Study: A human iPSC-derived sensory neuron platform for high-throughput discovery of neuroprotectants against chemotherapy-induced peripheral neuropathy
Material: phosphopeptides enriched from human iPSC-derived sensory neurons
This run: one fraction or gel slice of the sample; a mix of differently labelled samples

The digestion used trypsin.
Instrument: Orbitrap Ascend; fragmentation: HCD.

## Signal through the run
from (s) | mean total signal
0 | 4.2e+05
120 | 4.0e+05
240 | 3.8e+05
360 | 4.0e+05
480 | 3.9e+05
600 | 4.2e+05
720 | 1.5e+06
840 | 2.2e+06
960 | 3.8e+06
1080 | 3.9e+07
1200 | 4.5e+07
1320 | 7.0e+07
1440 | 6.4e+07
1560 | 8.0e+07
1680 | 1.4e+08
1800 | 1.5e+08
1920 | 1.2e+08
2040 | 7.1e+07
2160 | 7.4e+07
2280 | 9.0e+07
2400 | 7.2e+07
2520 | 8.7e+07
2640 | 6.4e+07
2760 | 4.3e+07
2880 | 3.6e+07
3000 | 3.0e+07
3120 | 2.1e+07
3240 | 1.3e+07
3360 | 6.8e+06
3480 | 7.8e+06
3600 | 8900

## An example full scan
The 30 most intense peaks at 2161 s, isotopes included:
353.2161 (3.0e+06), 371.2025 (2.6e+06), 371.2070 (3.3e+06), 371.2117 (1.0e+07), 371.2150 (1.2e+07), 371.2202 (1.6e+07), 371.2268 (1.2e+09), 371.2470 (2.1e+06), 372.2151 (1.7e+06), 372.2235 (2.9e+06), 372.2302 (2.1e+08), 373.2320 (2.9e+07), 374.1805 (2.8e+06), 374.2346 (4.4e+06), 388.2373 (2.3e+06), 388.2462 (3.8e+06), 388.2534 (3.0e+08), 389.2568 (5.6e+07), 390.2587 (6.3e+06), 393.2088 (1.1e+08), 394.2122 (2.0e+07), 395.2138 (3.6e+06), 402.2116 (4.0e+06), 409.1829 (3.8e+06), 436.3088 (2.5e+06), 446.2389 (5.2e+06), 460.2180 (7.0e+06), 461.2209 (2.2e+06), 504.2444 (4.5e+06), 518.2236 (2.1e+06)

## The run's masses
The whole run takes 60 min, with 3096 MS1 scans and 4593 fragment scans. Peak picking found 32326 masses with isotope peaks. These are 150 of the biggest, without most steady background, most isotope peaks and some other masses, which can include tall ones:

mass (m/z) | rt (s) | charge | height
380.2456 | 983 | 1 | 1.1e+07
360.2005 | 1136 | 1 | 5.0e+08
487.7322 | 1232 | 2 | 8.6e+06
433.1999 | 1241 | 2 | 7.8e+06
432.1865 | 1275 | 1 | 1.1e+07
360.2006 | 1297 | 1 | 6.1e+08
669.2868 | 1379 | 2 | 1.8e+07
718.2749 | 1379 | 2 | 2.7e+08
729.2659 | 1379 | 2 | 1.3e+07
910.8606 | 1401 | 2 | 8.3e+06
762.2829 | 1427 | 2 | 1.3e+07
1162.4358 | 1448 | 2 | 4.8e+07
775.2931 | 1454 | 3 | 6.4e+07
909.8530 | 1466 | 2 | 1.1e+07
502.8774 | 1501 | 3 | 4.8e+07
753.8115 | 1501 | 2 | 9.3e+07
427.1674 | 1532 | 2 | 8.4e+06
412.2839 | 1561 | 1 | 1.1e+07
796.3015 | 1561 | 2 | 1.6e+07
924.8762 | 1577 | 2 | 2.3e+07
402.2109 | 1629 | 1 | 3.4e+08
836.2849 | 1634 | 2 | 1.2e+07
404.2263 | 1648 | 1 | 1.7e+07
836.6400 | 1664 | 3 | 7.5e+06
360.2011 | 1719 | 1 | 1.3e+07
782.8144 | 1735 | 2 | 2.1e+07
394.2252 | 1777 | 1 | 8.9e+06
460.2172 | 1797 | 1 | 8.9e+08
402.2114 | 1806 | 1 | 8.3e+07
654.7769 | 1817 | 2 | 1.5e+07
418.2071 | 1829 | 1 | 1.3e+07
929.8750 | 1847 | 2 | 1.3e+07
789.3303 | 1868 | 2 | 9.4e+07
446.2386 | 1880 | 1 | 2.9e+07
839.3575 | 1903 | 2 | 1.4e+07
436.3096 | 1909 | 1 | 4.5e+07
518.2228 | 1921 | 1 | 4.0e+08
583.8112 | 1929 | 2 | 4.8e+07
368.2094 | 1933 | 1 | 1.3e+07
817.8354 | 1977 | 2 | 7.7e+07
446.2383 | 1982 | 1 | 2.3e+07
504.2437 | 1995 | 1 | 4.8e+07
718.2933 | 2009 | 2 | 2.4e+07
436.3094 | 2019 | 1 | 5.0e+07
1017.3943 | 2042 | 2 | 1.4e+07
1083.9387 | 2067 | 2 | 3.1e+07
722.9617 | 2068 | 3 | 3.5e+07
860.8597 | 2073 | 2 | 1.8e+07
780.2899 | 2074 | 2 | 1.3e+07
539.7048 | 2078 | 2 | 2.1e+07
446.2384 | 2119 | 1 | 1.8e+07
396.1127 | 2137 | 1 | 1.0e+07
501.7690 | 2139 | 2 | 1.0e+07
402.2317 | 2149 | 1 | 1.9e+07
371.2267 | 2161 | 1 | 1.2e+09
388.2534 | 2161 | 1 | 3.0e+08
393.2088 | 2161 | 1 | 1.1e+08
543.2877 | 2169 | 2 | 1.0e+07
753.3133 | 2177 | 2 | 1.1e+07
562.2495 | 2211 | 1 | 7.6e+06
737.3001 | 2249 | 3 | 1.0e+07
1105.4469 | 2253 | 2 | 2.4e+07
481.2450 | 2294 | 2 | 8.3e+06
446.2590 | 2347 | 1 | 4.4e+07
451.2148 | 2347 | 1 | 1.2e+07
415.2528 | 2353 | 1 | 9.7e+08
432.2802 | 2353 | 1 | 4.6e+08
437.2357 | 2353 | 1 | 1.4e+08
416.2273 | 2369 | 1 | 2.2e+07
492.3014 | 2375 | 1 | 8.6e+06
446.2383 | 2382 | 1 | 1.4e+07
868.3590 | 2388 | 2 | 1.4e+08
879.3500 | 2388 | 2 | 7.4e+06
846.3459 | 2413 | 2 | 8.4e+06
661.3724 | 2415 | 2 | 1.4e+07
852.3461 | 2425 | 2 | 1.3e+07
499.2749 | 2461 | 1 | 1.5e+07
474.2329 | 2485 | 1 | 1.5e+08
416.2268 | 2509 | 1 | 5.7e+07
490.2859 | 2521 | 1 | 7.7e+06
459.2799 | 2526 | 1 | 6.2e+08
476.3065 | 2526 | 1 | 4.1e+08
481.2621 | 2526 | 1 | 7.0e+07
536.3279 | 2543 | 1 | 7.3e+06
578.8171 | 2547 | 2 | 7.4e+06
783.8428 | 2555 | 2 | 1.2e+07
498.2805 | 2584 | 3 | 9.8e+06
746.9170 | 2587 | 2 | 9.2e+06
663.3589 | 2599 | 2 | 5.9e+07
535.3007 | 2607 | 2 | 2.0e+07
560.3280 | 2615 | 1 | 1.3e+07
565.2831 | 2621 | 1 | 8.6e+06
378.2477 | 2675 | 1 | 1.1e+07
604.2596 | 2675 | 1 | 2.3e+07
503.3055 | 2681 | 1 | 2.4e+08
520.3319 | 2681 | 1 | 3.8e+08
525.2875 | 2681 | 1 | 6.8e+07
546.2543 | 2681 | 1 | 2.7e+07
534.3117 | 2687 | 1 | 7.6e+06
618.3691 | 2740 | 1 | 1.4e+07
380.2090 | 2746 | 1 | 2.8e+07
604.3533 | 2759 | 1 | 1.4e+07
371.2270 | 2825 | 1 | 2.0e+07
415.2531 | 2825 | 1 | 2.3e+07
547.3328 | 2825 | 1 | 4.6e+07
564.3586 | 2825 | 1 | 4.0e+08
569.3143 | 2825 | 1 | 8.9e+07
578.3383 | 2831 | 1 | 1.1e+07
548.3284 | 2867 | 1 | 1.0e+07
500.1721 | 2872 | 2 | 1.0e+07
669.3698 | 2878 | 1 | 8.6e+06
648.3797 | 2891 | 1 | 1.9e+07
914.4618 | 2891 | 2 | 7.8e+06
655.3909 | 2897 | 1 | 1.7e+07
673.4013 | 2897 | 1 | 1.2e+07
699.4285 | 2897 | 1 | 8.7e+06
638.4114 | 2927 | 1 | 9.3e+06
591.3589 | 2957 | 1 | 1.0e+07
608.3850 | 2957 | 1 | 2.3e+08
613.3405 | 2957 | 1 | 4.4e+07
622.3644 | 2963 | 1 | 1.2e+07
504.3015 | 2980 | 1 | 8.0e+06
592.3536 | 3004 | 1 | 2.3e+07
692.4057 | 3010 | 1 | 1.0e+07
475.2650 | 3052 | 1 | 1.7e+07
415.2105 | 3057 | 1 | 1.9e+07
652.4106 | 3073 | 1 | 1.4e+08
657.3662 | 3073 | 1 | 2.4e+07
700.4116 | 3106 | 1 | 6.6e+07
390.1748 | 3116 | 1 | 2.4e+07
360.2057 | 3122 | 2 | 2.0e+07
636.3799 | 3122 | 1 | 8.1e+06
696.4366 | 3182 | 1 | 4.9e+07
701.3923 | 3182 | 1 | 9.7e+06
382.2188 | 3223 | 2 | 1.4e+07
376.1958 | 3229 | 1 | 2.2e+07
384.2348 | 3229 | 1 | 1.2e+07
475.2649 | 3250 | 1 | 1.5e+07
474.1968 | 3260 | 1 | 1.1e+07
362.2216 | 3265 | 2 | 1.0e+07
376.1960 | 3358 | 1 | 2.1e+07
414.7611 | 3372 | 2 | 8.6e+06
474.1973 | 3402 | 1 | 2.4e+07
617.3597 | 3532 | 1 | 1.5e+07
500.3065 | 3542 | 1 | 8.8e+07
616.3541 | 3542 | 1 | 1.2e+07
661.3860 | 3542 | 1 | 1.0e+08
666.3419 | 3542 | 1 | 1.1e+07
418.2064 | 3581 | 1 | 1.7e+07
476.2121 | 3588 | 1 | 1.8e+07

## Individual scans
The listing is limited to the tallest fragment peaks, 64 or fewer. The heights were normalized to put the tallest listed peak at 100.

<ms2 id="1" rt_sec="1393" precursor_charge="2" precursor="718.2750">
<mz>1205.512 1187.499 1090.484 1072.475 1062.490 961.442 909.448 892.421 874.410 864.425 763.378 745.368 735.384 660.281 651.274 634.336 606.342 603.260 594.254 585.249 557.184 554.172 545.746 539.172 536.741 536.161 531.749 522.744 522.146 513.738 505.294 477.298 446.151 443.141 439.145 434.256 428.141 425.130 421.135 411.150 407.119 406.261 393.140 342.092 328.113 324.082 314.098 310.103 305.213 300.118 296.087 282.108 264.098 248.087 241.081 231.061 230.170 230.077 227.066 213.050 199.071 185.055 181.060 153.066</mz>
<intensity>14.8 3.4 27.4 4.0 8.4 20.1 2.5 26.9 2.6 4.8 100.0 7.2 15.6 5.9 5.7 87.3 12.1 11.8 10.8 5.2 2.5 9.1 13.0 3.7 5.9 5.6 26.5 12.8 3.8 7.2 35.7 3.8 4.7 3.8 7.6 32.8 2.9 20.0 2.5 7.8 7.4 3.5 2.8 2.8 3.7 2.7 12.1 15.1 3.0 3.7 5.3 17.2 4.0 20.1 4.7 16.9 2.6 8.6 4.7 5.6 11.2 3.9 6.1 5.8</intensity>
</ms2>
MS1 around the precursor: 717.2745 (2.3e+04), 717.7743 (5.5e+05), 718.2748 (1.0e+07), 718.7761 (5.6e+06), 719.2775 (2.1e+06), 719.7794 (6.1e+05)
Ions assigned:
  248.09 y_2
  434.26 b_1
  505.29 b_2
  634.34 b_3
  763.38 b_4
  892.42 b_5
  230.08 y_2-H2O
  231.06 y_2-NH3
  446.15 y_4-H3PO4
  745.37 b_4-H2O
  874.41 b_5-H2O
  961.44 b_6-H3PO4
  1090.48 b_7-H3PO4
  1205.51 b_8-H3PO4
  406.26 a_1
  477.30 a_2
  606.34 a_3
  735.38 a_4
  864.43 a_5
  305.21 whole tag
Leading candidate: (tmtpro)-EAEEES(ph)EDN
Confidence: 0.99
Could also be: none

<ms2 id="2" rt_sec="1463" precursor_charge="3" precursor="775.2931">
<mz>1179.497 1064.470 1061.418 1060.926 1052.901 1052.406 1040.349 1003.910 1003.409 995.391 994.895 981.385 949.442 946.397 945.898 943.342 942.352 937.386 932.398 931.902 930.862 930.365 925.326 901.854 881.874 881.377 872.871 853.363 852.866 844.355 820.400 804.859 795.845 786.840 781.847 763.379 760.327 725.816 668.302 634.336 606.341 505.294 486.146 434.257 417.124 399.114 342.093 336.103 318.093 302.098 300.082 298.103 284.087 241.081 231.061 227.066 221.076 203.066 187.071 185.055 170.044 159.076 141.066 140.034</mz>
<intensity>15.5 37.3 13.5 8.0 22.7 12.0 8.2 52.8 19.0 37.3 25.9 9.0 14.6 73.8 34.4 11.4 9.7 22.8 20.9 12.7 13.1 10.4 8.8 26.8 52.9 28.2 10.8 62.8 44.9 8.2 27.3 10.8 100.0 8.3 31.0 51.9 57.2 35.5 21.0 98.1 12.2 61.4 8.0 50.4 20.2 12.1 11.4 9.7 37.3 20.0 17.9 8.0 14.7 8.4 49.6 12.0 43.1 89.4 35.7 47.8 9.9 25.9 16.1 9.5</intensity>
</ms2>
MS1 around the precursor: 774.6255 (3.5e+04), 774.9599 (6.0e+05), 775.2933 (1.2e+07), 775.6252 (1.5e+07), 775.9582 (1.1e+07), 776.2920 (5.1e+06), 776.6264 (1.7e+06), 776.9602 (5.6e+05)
Ions assigned:
  221.08 y_2
  336.10 y_3
  434.26 b_1
  505.29 b_2
  634.34 b_3
  763.38 b_4
  820.40 b_5
  949.44 b_6
  1064.47 b_7
  1179.50 b_8
  668.30 b_9++
  725.82 b_10++
  901.85 b_13++
  930.37 b_14++
  994.90 b_15++
  1052.41 b_16++
  203.07 y_2-H2O
  318.09 y_3-H2O
  760.33 b_11-H3PO4++
  795.85 b_12-H3PO4++
  852.87 b_13-H3PO4++
  881.38 b_14-H3PO4++
  945.90 b_15-H3PO4++
  1003.41 b_16-H3PO4++
  1060.93 b_17-H3PO4++
  606.34 a_3
  159.08 EG-CO internal
  187.07 EG internal
  231.06 DD internal
  284.09 GED-H2O internal
  302.10 GED internal
  417.12 GEDD internal
  853.36 b_13-H3PO4++ isotope
  881.87 b_14-H3PO4++ isotope
  930.86 b_14++ isotope
  946.40 b_15-H3PO4++ isotope
  995.39 b_15++ isotope
  1052.90 b_16++ isotope
Leading candidate: (tmtpro)-EAEEGEDDRDS(ph)ANGEDDS
Confidence: 0.99
Could also be: none

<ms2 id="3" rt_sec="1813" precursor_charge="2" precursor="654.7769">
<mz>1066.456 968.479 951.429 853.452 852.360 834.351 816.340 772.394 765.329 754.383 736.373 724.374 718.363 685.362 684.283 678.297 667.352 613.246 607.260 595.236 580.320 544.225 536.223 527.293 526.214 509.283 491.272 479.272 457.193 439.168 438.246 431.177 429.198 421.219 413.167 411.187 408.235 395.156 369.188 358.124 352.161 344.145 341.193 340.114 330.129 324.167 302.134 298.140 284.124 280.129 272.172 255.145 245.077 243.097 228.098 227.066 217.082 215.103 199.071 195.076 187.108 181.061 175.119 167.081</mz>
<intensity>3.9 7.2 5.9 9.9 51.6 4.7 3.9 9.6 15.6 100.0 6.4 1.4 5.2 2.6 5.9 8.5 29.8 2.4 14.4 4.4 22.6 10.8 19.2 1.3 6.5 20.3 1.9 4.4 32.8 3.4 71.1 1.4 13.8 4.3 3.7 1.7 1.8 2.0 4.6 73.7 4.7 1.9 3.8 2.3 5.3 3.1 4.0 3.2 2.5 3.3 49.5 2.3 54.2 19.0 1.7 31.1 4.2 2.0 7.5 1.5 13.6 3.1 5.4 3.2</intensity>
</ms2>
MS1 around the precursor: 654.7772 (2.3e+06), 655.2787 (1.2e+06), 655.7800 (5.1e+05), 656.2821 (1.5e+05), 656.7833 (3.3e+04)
Ions assigned:
  175.12 y_1
  272.17 y_2
  439.17 y_3
  536.22 y_4
  607.26 y_5
  678.30 y_6
  765.33 y_7
  852.36 y_8
  951.43 y_9
  1066.46 y_10
  243.10 b_2
  358.12 b_3
  457.19 b_4
  544.23 b_5
  255.15 y_2-NH3
  341.19 y_3-H3PO4
  438.25 y_4-H3PO4
  509.28 y_5-H3PO4
  580.32 y_6-H3PO4
  667.35 y_7-H3PO4
  754.38 y_8-H3PO4
  834.35 y_8-H2O
  853.45 y_9-H3PO4
  968.48 y_10-H3PO4
  340.11 b_3-H2O
  526.21 b_5-H2O
  613.25 b_6-H2O
  684.28 b_7-H2O
  215.10 a_2
  330.13 a_3
  429.20 a_4
  187.11 VS internal
  217.08 ED-CO internal
  227.07 ED-H2O internal
  245.08 ED internal
  284.12 DVS-H2O internal
  302.13 DVS internal
  344.15 EDV internal
  431.18 EDVS internal
Leading candidate: (ac)-AEDVSSAAPS(ph)PR
Confidence: 0.99
Could also be: none

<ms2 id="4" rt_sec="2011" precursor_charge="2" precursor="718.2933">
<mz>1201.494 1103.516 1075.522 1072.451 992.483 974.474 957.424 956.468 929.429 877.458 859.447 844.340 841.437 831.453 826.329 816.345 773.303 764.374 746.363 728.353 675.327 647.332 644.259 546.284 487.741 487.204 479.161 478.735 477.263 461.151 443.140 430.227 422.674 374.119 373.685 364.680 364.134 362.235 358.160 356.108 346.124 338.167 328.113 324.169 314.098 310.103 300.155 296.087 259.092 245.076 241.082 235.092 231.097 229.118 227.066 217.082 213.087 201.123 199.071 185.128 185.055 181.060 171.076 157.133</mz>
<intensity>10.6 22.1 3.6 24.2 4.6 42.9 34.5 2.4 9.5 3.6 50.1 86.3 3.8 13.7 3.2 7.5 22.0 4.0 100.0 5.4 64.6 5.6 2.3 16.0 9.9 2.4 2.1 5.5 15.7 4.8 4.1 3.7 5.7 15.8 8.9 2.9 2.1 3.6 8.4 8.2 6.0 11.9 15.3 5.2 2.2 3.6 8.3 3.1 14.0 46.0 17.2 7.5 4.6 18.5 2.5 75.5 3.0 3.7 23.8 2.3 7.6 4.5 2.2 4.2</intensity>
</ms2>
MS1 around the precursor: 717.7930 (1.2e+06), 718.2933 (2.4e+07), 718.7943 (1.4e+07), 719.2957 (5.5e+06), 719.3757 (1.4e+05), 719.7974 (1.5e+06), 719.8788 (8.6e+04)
Ions assigned:
  235.09 y_2
  364.13 y_3
  479.16 y_4
  362.24 b_1
  477.26 b_2
  644.26 b_3
  773.30 b_4
  844.34 b_5
  957.42 b_6
  1072.45 b_7
  1201.49 b_8
  217.08 y_2-H2O
  346.12 y_3-H2O
  461.15 y_4-H2O
  546.28 b_3-H3PO4
  675.33 b_4-H3PO4
  746.36 b_5-H3PO4
  826.33 b_5-H2O
  859.45 b_6-H3PO4
  974.47 b_7-H3PO4
  1103.52 b_8-H3PO4
  816.35 a_5
  929.43 a_6
  157.13 AL-CO internal
  185.13 AL internal
  201.12 LD-CO internal
  227.07 DE-H2O internal
  229.12 LD internal
  231.10 EE-CO internal
  241.08 EE-H2O internal
  245.08 DE internal
  259.09 EE internal
  300.16 ALD internal
  356.11 DEE-H2O internal
  358.16 LDE internal
  374.12 DEE internal
  487.20 LDEE internal
Leading candidate: (tmtpro)-GDS(ph)EALDEES
Confidence: 0.99
Could also be: none

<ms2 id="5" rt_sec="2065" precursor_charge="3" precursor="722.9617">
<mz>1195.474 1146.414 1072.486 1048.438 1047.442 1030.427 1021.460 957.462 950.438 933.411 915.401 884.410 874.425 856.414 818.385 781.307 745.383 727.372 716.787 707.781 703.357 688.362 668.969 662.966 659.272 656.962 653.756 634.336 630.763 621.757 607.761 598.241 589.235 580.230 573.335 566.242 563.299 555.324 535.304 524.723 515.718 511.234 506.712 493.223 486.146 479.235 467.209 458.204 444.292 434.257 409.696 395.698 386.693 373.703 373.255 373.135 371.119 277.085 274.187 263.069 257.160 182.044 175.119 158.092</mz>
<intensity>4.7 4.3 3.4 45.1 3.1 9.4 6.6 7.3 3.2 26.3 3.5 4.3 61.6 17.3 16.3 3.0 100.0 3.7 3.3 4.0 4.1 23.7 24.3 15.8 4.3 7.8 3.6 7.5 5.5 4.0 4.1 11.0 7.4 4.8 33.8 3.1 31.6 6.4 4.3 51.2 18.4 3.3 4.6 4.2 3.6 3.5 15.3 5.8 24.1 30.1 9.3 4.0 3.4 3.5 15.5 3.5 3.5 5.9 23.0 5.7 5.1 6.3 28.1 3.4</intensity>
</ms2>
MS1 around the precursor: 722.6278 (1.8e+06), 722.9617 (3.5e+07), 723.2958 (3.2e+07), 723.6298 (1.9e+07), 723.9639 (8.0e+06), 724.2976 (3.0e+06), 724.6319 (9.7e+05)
Ions assigned:
  175.12 y_1
  274.19 y_2
  373.26 y_3
  444.29 y_4
  573.34 y_5
  688.36 y_6
  745.38 y_7
  874.43 y_8
  1021.46 y_9
  511.23 y_9++
  434.26 b_1
  563.30 b_2
  634.34 b_3
  1146.41 b_7
  158.09 y_1-NH3
  257.16 y_2-NH3
  555.32 y_5-H2O
  727.37 y_7-H2O
  856.41 y_8-H2O
  957.46 y_9-CH4SO
  479.24 y_9-CH4SO++
  1072.49 y_10-CH4SO
  703.36 b_4-H3PO4
  818.39 b_5-H3PO4
  933.41 b_6-H3PO4
  1048.44 b_7-H3PO4
  1195.47 b_8-H3PO4
  535.30 a_2
  263.07 DM(ox) internal
  277.09 M(ox)E internal
  373.14 GDEA internal
Leading candidate: (tmtpro)-EEAS(ph)DDDM(ox)EGDEAVVR
Confidence: 0.99
Could also be: none

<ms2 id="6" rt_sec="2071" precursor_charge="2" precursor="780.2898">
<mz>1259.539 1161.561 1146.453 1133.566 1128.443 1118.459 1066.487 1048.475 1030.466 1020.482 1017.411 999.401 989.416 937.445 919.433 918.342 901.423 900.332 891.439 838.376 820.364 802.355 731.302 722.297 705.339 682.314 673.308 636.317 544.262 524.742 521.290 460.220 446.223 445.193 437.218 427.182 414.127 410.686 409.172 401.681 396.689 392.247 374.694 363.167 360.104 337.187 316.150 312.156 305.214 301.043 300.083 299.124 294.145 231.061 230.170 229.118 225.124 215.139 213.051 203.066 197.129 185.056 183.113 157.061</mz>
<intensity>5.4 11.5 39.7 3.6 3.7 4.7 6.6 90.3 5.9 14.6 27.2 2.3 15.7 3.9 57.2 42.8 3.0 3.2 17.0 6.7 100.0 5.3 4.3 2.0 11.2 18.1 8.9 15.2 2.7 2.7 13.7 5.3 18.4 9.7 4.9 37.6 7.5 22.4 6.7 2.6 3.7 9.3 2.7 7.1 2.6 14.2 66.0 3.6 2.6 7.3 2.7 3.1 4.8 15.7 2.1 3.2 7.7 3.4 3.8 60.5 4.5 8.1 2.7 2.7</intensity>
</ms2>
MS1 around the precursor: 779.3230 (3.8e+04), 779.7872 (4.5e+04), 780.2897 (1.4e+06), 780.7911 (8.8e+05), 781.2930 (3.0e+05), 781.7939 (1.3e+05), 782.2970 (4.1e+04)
Ions assigned:
  301.04 y_2
  414.13 y_3
  392.25 b_1
  521.29 b_2
  636.32 b_3
  918.34 b_5
  1017.41 b_6
  1146.45 b_7
  1259.54 b_8
  203.07 y_2-H3PO4
  316.15 y_3-H3PO4
  445.19 y_4-H3PO4
  544.26 y_5-H3PO4
  705.34 b_4-H3PO4
  820.36 b_5-H3PO4
  900.33 b_5-H2O
  919.43 b_6-H3PO4
  999.40 b_6-H2O
  1048.48 b_7-H3PO4
  1128.44 b_7-H2O
  1161.56 b_8-H3PO4
  989.42 a_6
  1118.46 a_7
  731.30 precursor-H3PO4++
  229.12 VE internal
  305.21 whole tag
Leading candidate: (tmtpro)-SEDS(ph)DVELS(ph)D
Confidence: 0.99
Could also be: none

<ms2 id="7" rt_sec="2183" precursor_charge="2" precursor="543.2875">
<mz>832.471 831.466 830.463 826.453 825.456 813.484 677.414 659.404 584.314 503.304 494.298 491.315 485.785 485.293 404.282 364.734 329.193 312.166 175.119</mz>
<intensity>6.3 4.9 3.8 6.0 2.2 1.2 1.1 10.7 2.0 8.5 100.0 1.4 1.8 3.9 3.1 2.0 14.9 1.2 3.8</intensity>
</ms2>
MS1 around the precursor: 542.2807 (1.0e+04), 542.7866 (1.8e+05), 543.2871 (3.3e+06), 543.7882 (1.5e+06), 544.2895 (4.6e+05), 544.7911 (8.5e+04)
Ions assigned:
  175.12 y_1
  329.19 y_3
  404.28 b_1
  491.32 b_2
  312.17 y_3-NH3
  584.31 y_6-H3PO4
  659.40 b_4-H3PO4
  813.48 b_6-H3PO4
  494.30 precursor-H3PO4++
Leading candidate: (tmtpro)-VSVS(ph)PGR
Confidence: 0.98
Could also be: none

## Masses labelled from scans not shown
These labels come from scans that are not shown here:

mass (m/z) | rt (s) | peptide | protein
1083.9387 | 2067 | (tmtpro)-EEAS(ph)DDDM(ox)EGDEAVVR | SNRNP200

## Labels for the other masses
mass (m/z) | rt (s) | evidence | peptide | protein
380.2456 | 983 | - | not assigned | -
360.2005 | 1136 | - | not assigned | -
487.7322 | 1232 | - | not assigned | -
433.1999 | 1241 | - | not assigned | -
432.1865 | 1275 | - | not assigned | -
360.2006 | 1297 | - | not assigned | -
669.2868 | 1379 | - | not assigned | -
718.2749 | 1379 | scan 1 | (tmtpro)-EAEEES(ph)EDN | EIF4G3
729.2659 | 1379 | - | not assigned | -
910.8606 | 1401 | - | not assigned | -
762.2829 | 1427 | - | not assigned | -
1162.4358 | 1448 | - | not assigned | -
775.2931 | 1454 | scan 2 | (tmtpro)-EAEEGEDDRDS(ph)ANGEDDS | HNRNPC
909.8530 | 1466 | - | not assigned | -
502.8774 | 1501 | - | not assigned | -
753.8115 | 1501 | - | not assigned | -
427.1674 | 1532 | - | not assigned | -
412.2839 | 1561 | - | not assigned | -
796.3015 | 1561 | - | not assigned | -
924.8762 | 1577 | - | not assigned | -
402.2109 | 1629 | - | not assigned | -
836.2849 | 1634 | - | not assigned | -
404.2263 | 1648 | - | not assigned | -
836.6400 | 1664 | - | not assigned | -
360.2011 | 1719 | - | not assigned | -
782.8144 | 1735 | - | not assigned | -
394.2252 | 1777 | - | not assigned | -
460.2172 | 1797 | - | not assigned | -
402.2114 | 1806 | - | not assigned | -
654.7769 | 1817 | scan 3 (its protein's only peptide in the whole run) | (ac)-AEDVSSAAPS(ph)PR | TERF1 (rests on one peptide)
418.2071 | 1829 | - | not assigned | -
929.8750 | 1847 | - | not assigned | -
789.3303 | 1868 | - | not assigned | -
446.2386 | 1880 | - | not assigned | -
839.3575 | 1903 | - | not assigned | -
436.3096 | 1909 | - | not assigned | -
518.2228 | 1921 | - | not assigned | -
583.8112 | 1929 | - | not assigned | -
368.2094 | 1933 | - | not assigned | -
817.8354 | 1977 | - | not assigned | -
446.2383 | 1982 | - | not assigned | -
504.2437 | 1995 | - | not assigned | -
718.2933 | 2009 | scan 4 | (tmtpro)-GDS(ph)EALDEES | HDGFL2
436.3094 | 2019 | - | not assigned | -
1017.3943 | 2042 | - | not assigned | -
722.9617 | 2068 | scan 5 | (tmtpro)-EEAS(ph)DDDM(ox)EGDEAVVR | SNRNP200
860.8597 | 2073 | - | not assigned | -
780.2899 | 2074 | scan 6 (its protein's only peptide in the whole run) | (tmtpro)-SEDS(ph)DVELS(ph)D | ZMYM4 (rests on one peptide)
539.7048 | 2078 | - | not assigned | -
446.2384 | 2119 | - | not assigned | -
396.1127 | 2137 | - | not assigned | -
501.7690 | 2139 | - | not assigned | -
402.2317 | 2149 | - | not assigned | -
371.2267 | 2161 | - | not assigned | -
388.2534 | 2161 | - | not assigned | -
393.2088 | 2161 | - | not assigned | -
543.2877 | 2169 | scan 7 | (tmtpro)-VSVS(ph)PGR | SRRM1
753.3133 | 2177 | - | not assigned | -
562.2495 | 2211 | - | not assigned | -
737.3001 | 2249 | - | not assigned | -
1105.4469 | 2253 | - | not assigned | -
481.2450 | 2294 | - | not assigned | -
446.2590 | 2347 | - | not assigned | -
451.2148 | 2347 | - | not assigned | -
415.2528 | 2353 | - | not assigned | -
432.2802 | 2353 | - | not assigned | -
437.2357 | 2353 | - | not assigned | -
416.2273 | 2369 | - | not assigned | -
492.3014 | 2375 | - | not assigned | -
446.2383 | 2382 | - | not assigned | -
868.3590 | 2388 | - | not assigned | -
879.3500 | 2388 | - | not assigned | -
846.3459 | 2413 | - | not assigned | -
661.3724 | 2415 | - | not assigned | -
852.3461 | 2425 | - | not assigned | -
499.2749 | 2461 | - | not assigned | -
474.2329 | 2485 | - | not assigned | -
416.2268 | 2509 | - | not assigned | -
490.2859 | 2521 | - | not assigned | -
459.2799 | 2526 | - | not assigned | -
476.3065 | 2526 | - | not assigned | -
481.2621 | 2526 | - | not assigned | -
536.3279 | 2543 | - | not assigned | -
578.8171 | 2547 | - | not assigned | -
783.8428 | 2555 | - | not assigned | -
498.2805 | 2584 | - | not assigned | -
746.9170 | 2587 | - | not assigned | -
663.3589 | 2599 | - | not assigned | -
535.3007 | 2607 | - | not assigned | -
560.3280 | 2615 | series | likely an ethoxylated polymer, one of a series with steps of C2H4O | -
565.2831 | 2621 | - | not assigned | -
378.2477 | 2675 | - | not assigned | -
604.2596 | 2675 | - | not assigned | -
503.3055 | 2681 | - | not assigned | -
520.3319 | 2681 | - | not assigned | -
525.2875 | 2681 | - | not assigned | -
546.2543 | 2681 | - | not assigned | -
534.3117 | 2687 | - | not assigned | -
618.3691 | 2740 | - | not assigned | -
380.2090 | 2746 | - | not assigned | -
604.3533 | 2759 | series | likely an ethoxylated polymer, one of a series with steps of C2H4O | -
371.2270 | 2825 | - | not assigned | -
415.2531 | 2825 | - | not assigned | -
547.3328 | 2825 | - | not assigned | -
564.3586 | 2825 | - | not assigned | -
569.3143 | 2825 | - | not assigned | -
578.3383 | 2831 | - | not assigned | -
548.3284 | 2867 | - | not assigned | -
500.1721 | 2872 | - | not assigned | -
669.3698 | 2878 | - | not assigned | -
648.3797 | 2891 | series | likely an ethoxylated polymer, one of a series with steps of C2H4O | -
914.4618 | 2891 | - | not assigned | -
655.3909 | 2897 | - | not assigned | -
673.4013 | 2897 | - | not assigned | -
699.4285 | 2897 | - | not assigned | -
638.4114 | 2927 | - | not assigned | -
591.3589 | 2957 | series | likely an ethoxylated polymer, one of a series with steps of C2H4O | -
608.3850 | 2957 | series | likely an ethoxylated polymer, one of a series with steps of C2H4O | -
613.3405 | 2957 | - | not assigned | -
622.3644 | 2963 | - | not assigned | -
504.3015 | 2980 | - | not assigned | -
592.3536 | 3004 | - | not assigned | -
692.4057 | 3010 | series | likely an ethoxylated polymer, one of a series with steps of C2H4O | -
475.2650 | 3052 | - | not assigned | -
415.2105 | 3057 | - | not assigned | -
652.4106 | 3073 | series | likely an ethoxylated polymer, one of a series with steps of C2H4O | -
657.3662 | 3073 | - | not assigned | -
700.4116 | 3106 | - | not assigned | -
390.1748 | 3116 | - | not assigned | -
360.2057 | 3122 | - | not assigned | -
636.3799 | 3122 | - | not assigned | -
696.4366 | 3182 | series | likely an ethoxylated polymer, one of a series with steps of C2H4O | -
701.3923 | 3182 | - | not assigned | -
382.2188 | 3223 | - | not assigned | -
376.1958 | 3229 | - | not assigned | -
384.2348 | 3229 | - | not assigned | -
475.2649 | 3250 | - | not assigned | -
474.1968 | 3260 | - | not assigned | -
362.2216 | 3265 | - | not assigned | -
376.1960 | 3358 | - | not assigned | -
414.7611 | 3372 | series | likely an ethoxylated polymer, one of a series with steps of C2H4O | -
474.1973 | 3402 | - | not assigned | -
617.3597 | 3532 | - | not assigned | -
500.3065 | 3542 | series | likely an ethoxylated polymer, one of a series with steps of C2H4O | -
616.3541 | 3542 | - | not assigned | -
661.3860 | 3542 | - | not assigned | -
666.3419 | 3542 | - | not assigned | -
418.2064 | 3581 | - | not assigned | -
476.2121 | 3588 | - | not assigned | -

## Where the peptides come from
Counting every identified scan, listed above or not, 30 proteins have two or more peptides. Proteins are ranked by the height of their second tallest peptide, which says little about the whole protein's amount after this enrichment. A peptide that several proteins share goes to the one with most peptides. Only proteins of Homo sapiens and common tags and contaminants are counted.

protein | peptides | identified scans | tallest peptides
Serine/arginine repetitive matrix protein 1 (SRRM1, Q8IYB3) | 3 | 14 | 1.0e+07 2.6e+06 2.4e+05
Glial fibrillary acidic protein (GFAP, P14136) | 8 | 13 | 2.2e+06 2.0e+06 7.6e+05
Heterogeneous nuclear ribonucleoproteins C1/C2 (HNRNPC, P07910) | 9 | 31 | 6.4e+07 1.7e+06 4.7e+05
High mobility group protein B3 (HMGB3, O15347) | 2 | 4 | 1.9e+06 1.6e+06
High mobility group protein HMG-I/HMG-Y (HMGA1, P17096) | 5 | 8 | 1.1e+06 6.3e+05 5.9e+05
Vimentin (VIM, P08670) | 5 | 9 | 6.3e+05 3.9e+05 2.1e+05
Eukaryotic translation initiation factor 4 gamma 3 (EIF4G3, O43432) | 2 | 5 | 2.7e+08 3.6e+05
DDB1- and CUL4-associated factor 6 (DCAF6, Q58WW2) | 2 | 2 | 3.5e+06 3.1e+05
Pleckstrin homology domain-containing family A member 7 (PLEKHA7, Q6IQ23) | 4 | 4 | 3.9e+05 2.5e+05 0
RNA-binding protein 25 (RBM25, P49756) | 2 | 2 | 3.7e+05 2.4e+05
Microtubule-associated protein 1B (MAP1B, P46821) | 5 | 7 | 2.7e+05 2.2e+05 2.1e+05
Nuclear ubiquitous casein and cyclin-dependent kinase substrate 1 (NUCKS1, Q9H1E3) | 2 | 2 | 3.4e+06 2.0e+05
Catenin delta-2 (CTNND2, Q9UQB3) | 2 | 5 | 1.8e+06 1.8e+05
Serine/arginine repetitive matrix protein 2 (SRRM2, Q9UQ35) | 8 | 15 | 6.7e+05 9.1e+04 0
Nestin (NES, P48681) | 2 | 2 | 3.1e+05 9.0e+04
Microtubule-associated protein 4 (MAP4, P27816) | 2 | 3 | 3.9e+05 8.0e+04
Filamin-A (FLNA, P21333) | 2 | 3 | 2.4e+05 6.1e+04
MARCKS-related protein (MARCKSL1, P49006) | 2 | 2 | 3.6e+05 6.1e+04
Hepatoma-derived growth factor-related protein 2 (HDGFL2, Q7Z4V5) | 2 | 3 | 2.4e+07 5.8e+04
Band 4.1-like protein 1 (EPB41L1, Q9H4G0) | 2 | 2 | 3.9e+05 5.6e+04
Microtubule-associated protein 1A (MAP1A, P78559) | 2 | 2 | 1.9e+05 3.7e+04
U5 small nuclear ribonucleoprotein 200 kDa helicase (SNRNP200, O75643) | 2 | 46 | 3.5e+07 0
Calnexin (CANX, P27824) | 2 | 25 | 4.6e+07 0
FERM, ARHGEF and pleckstrin domain-containing protein 1 (FARP1, Q9Y4F1) | 2 | 10 | 5.0e+05 0
DNA-directed RNA polymerase II subunit RPB1 (POLR2A, P24928) | 2 | 9 | 3.5e+06 0
Prelamin-A/C (LMNA, P02545) | 2 | 4 | 2.9e+05 0
Serine/Arginine-related protein 53 (RSRC1, Q96IZ7) | 2 | 3 | 7.8e+04 0
17S U2 SnRNP complex component HTATSF1 (HTATSF1, O43719) | 2 | 3 | 2.3e+05 0
Microtubule-associated protein tau (MAPT, P10636) | 2 | 2 | 0 0
Ankyrin-2 (ANK2, Q01484) | 2 | 2 | 0 0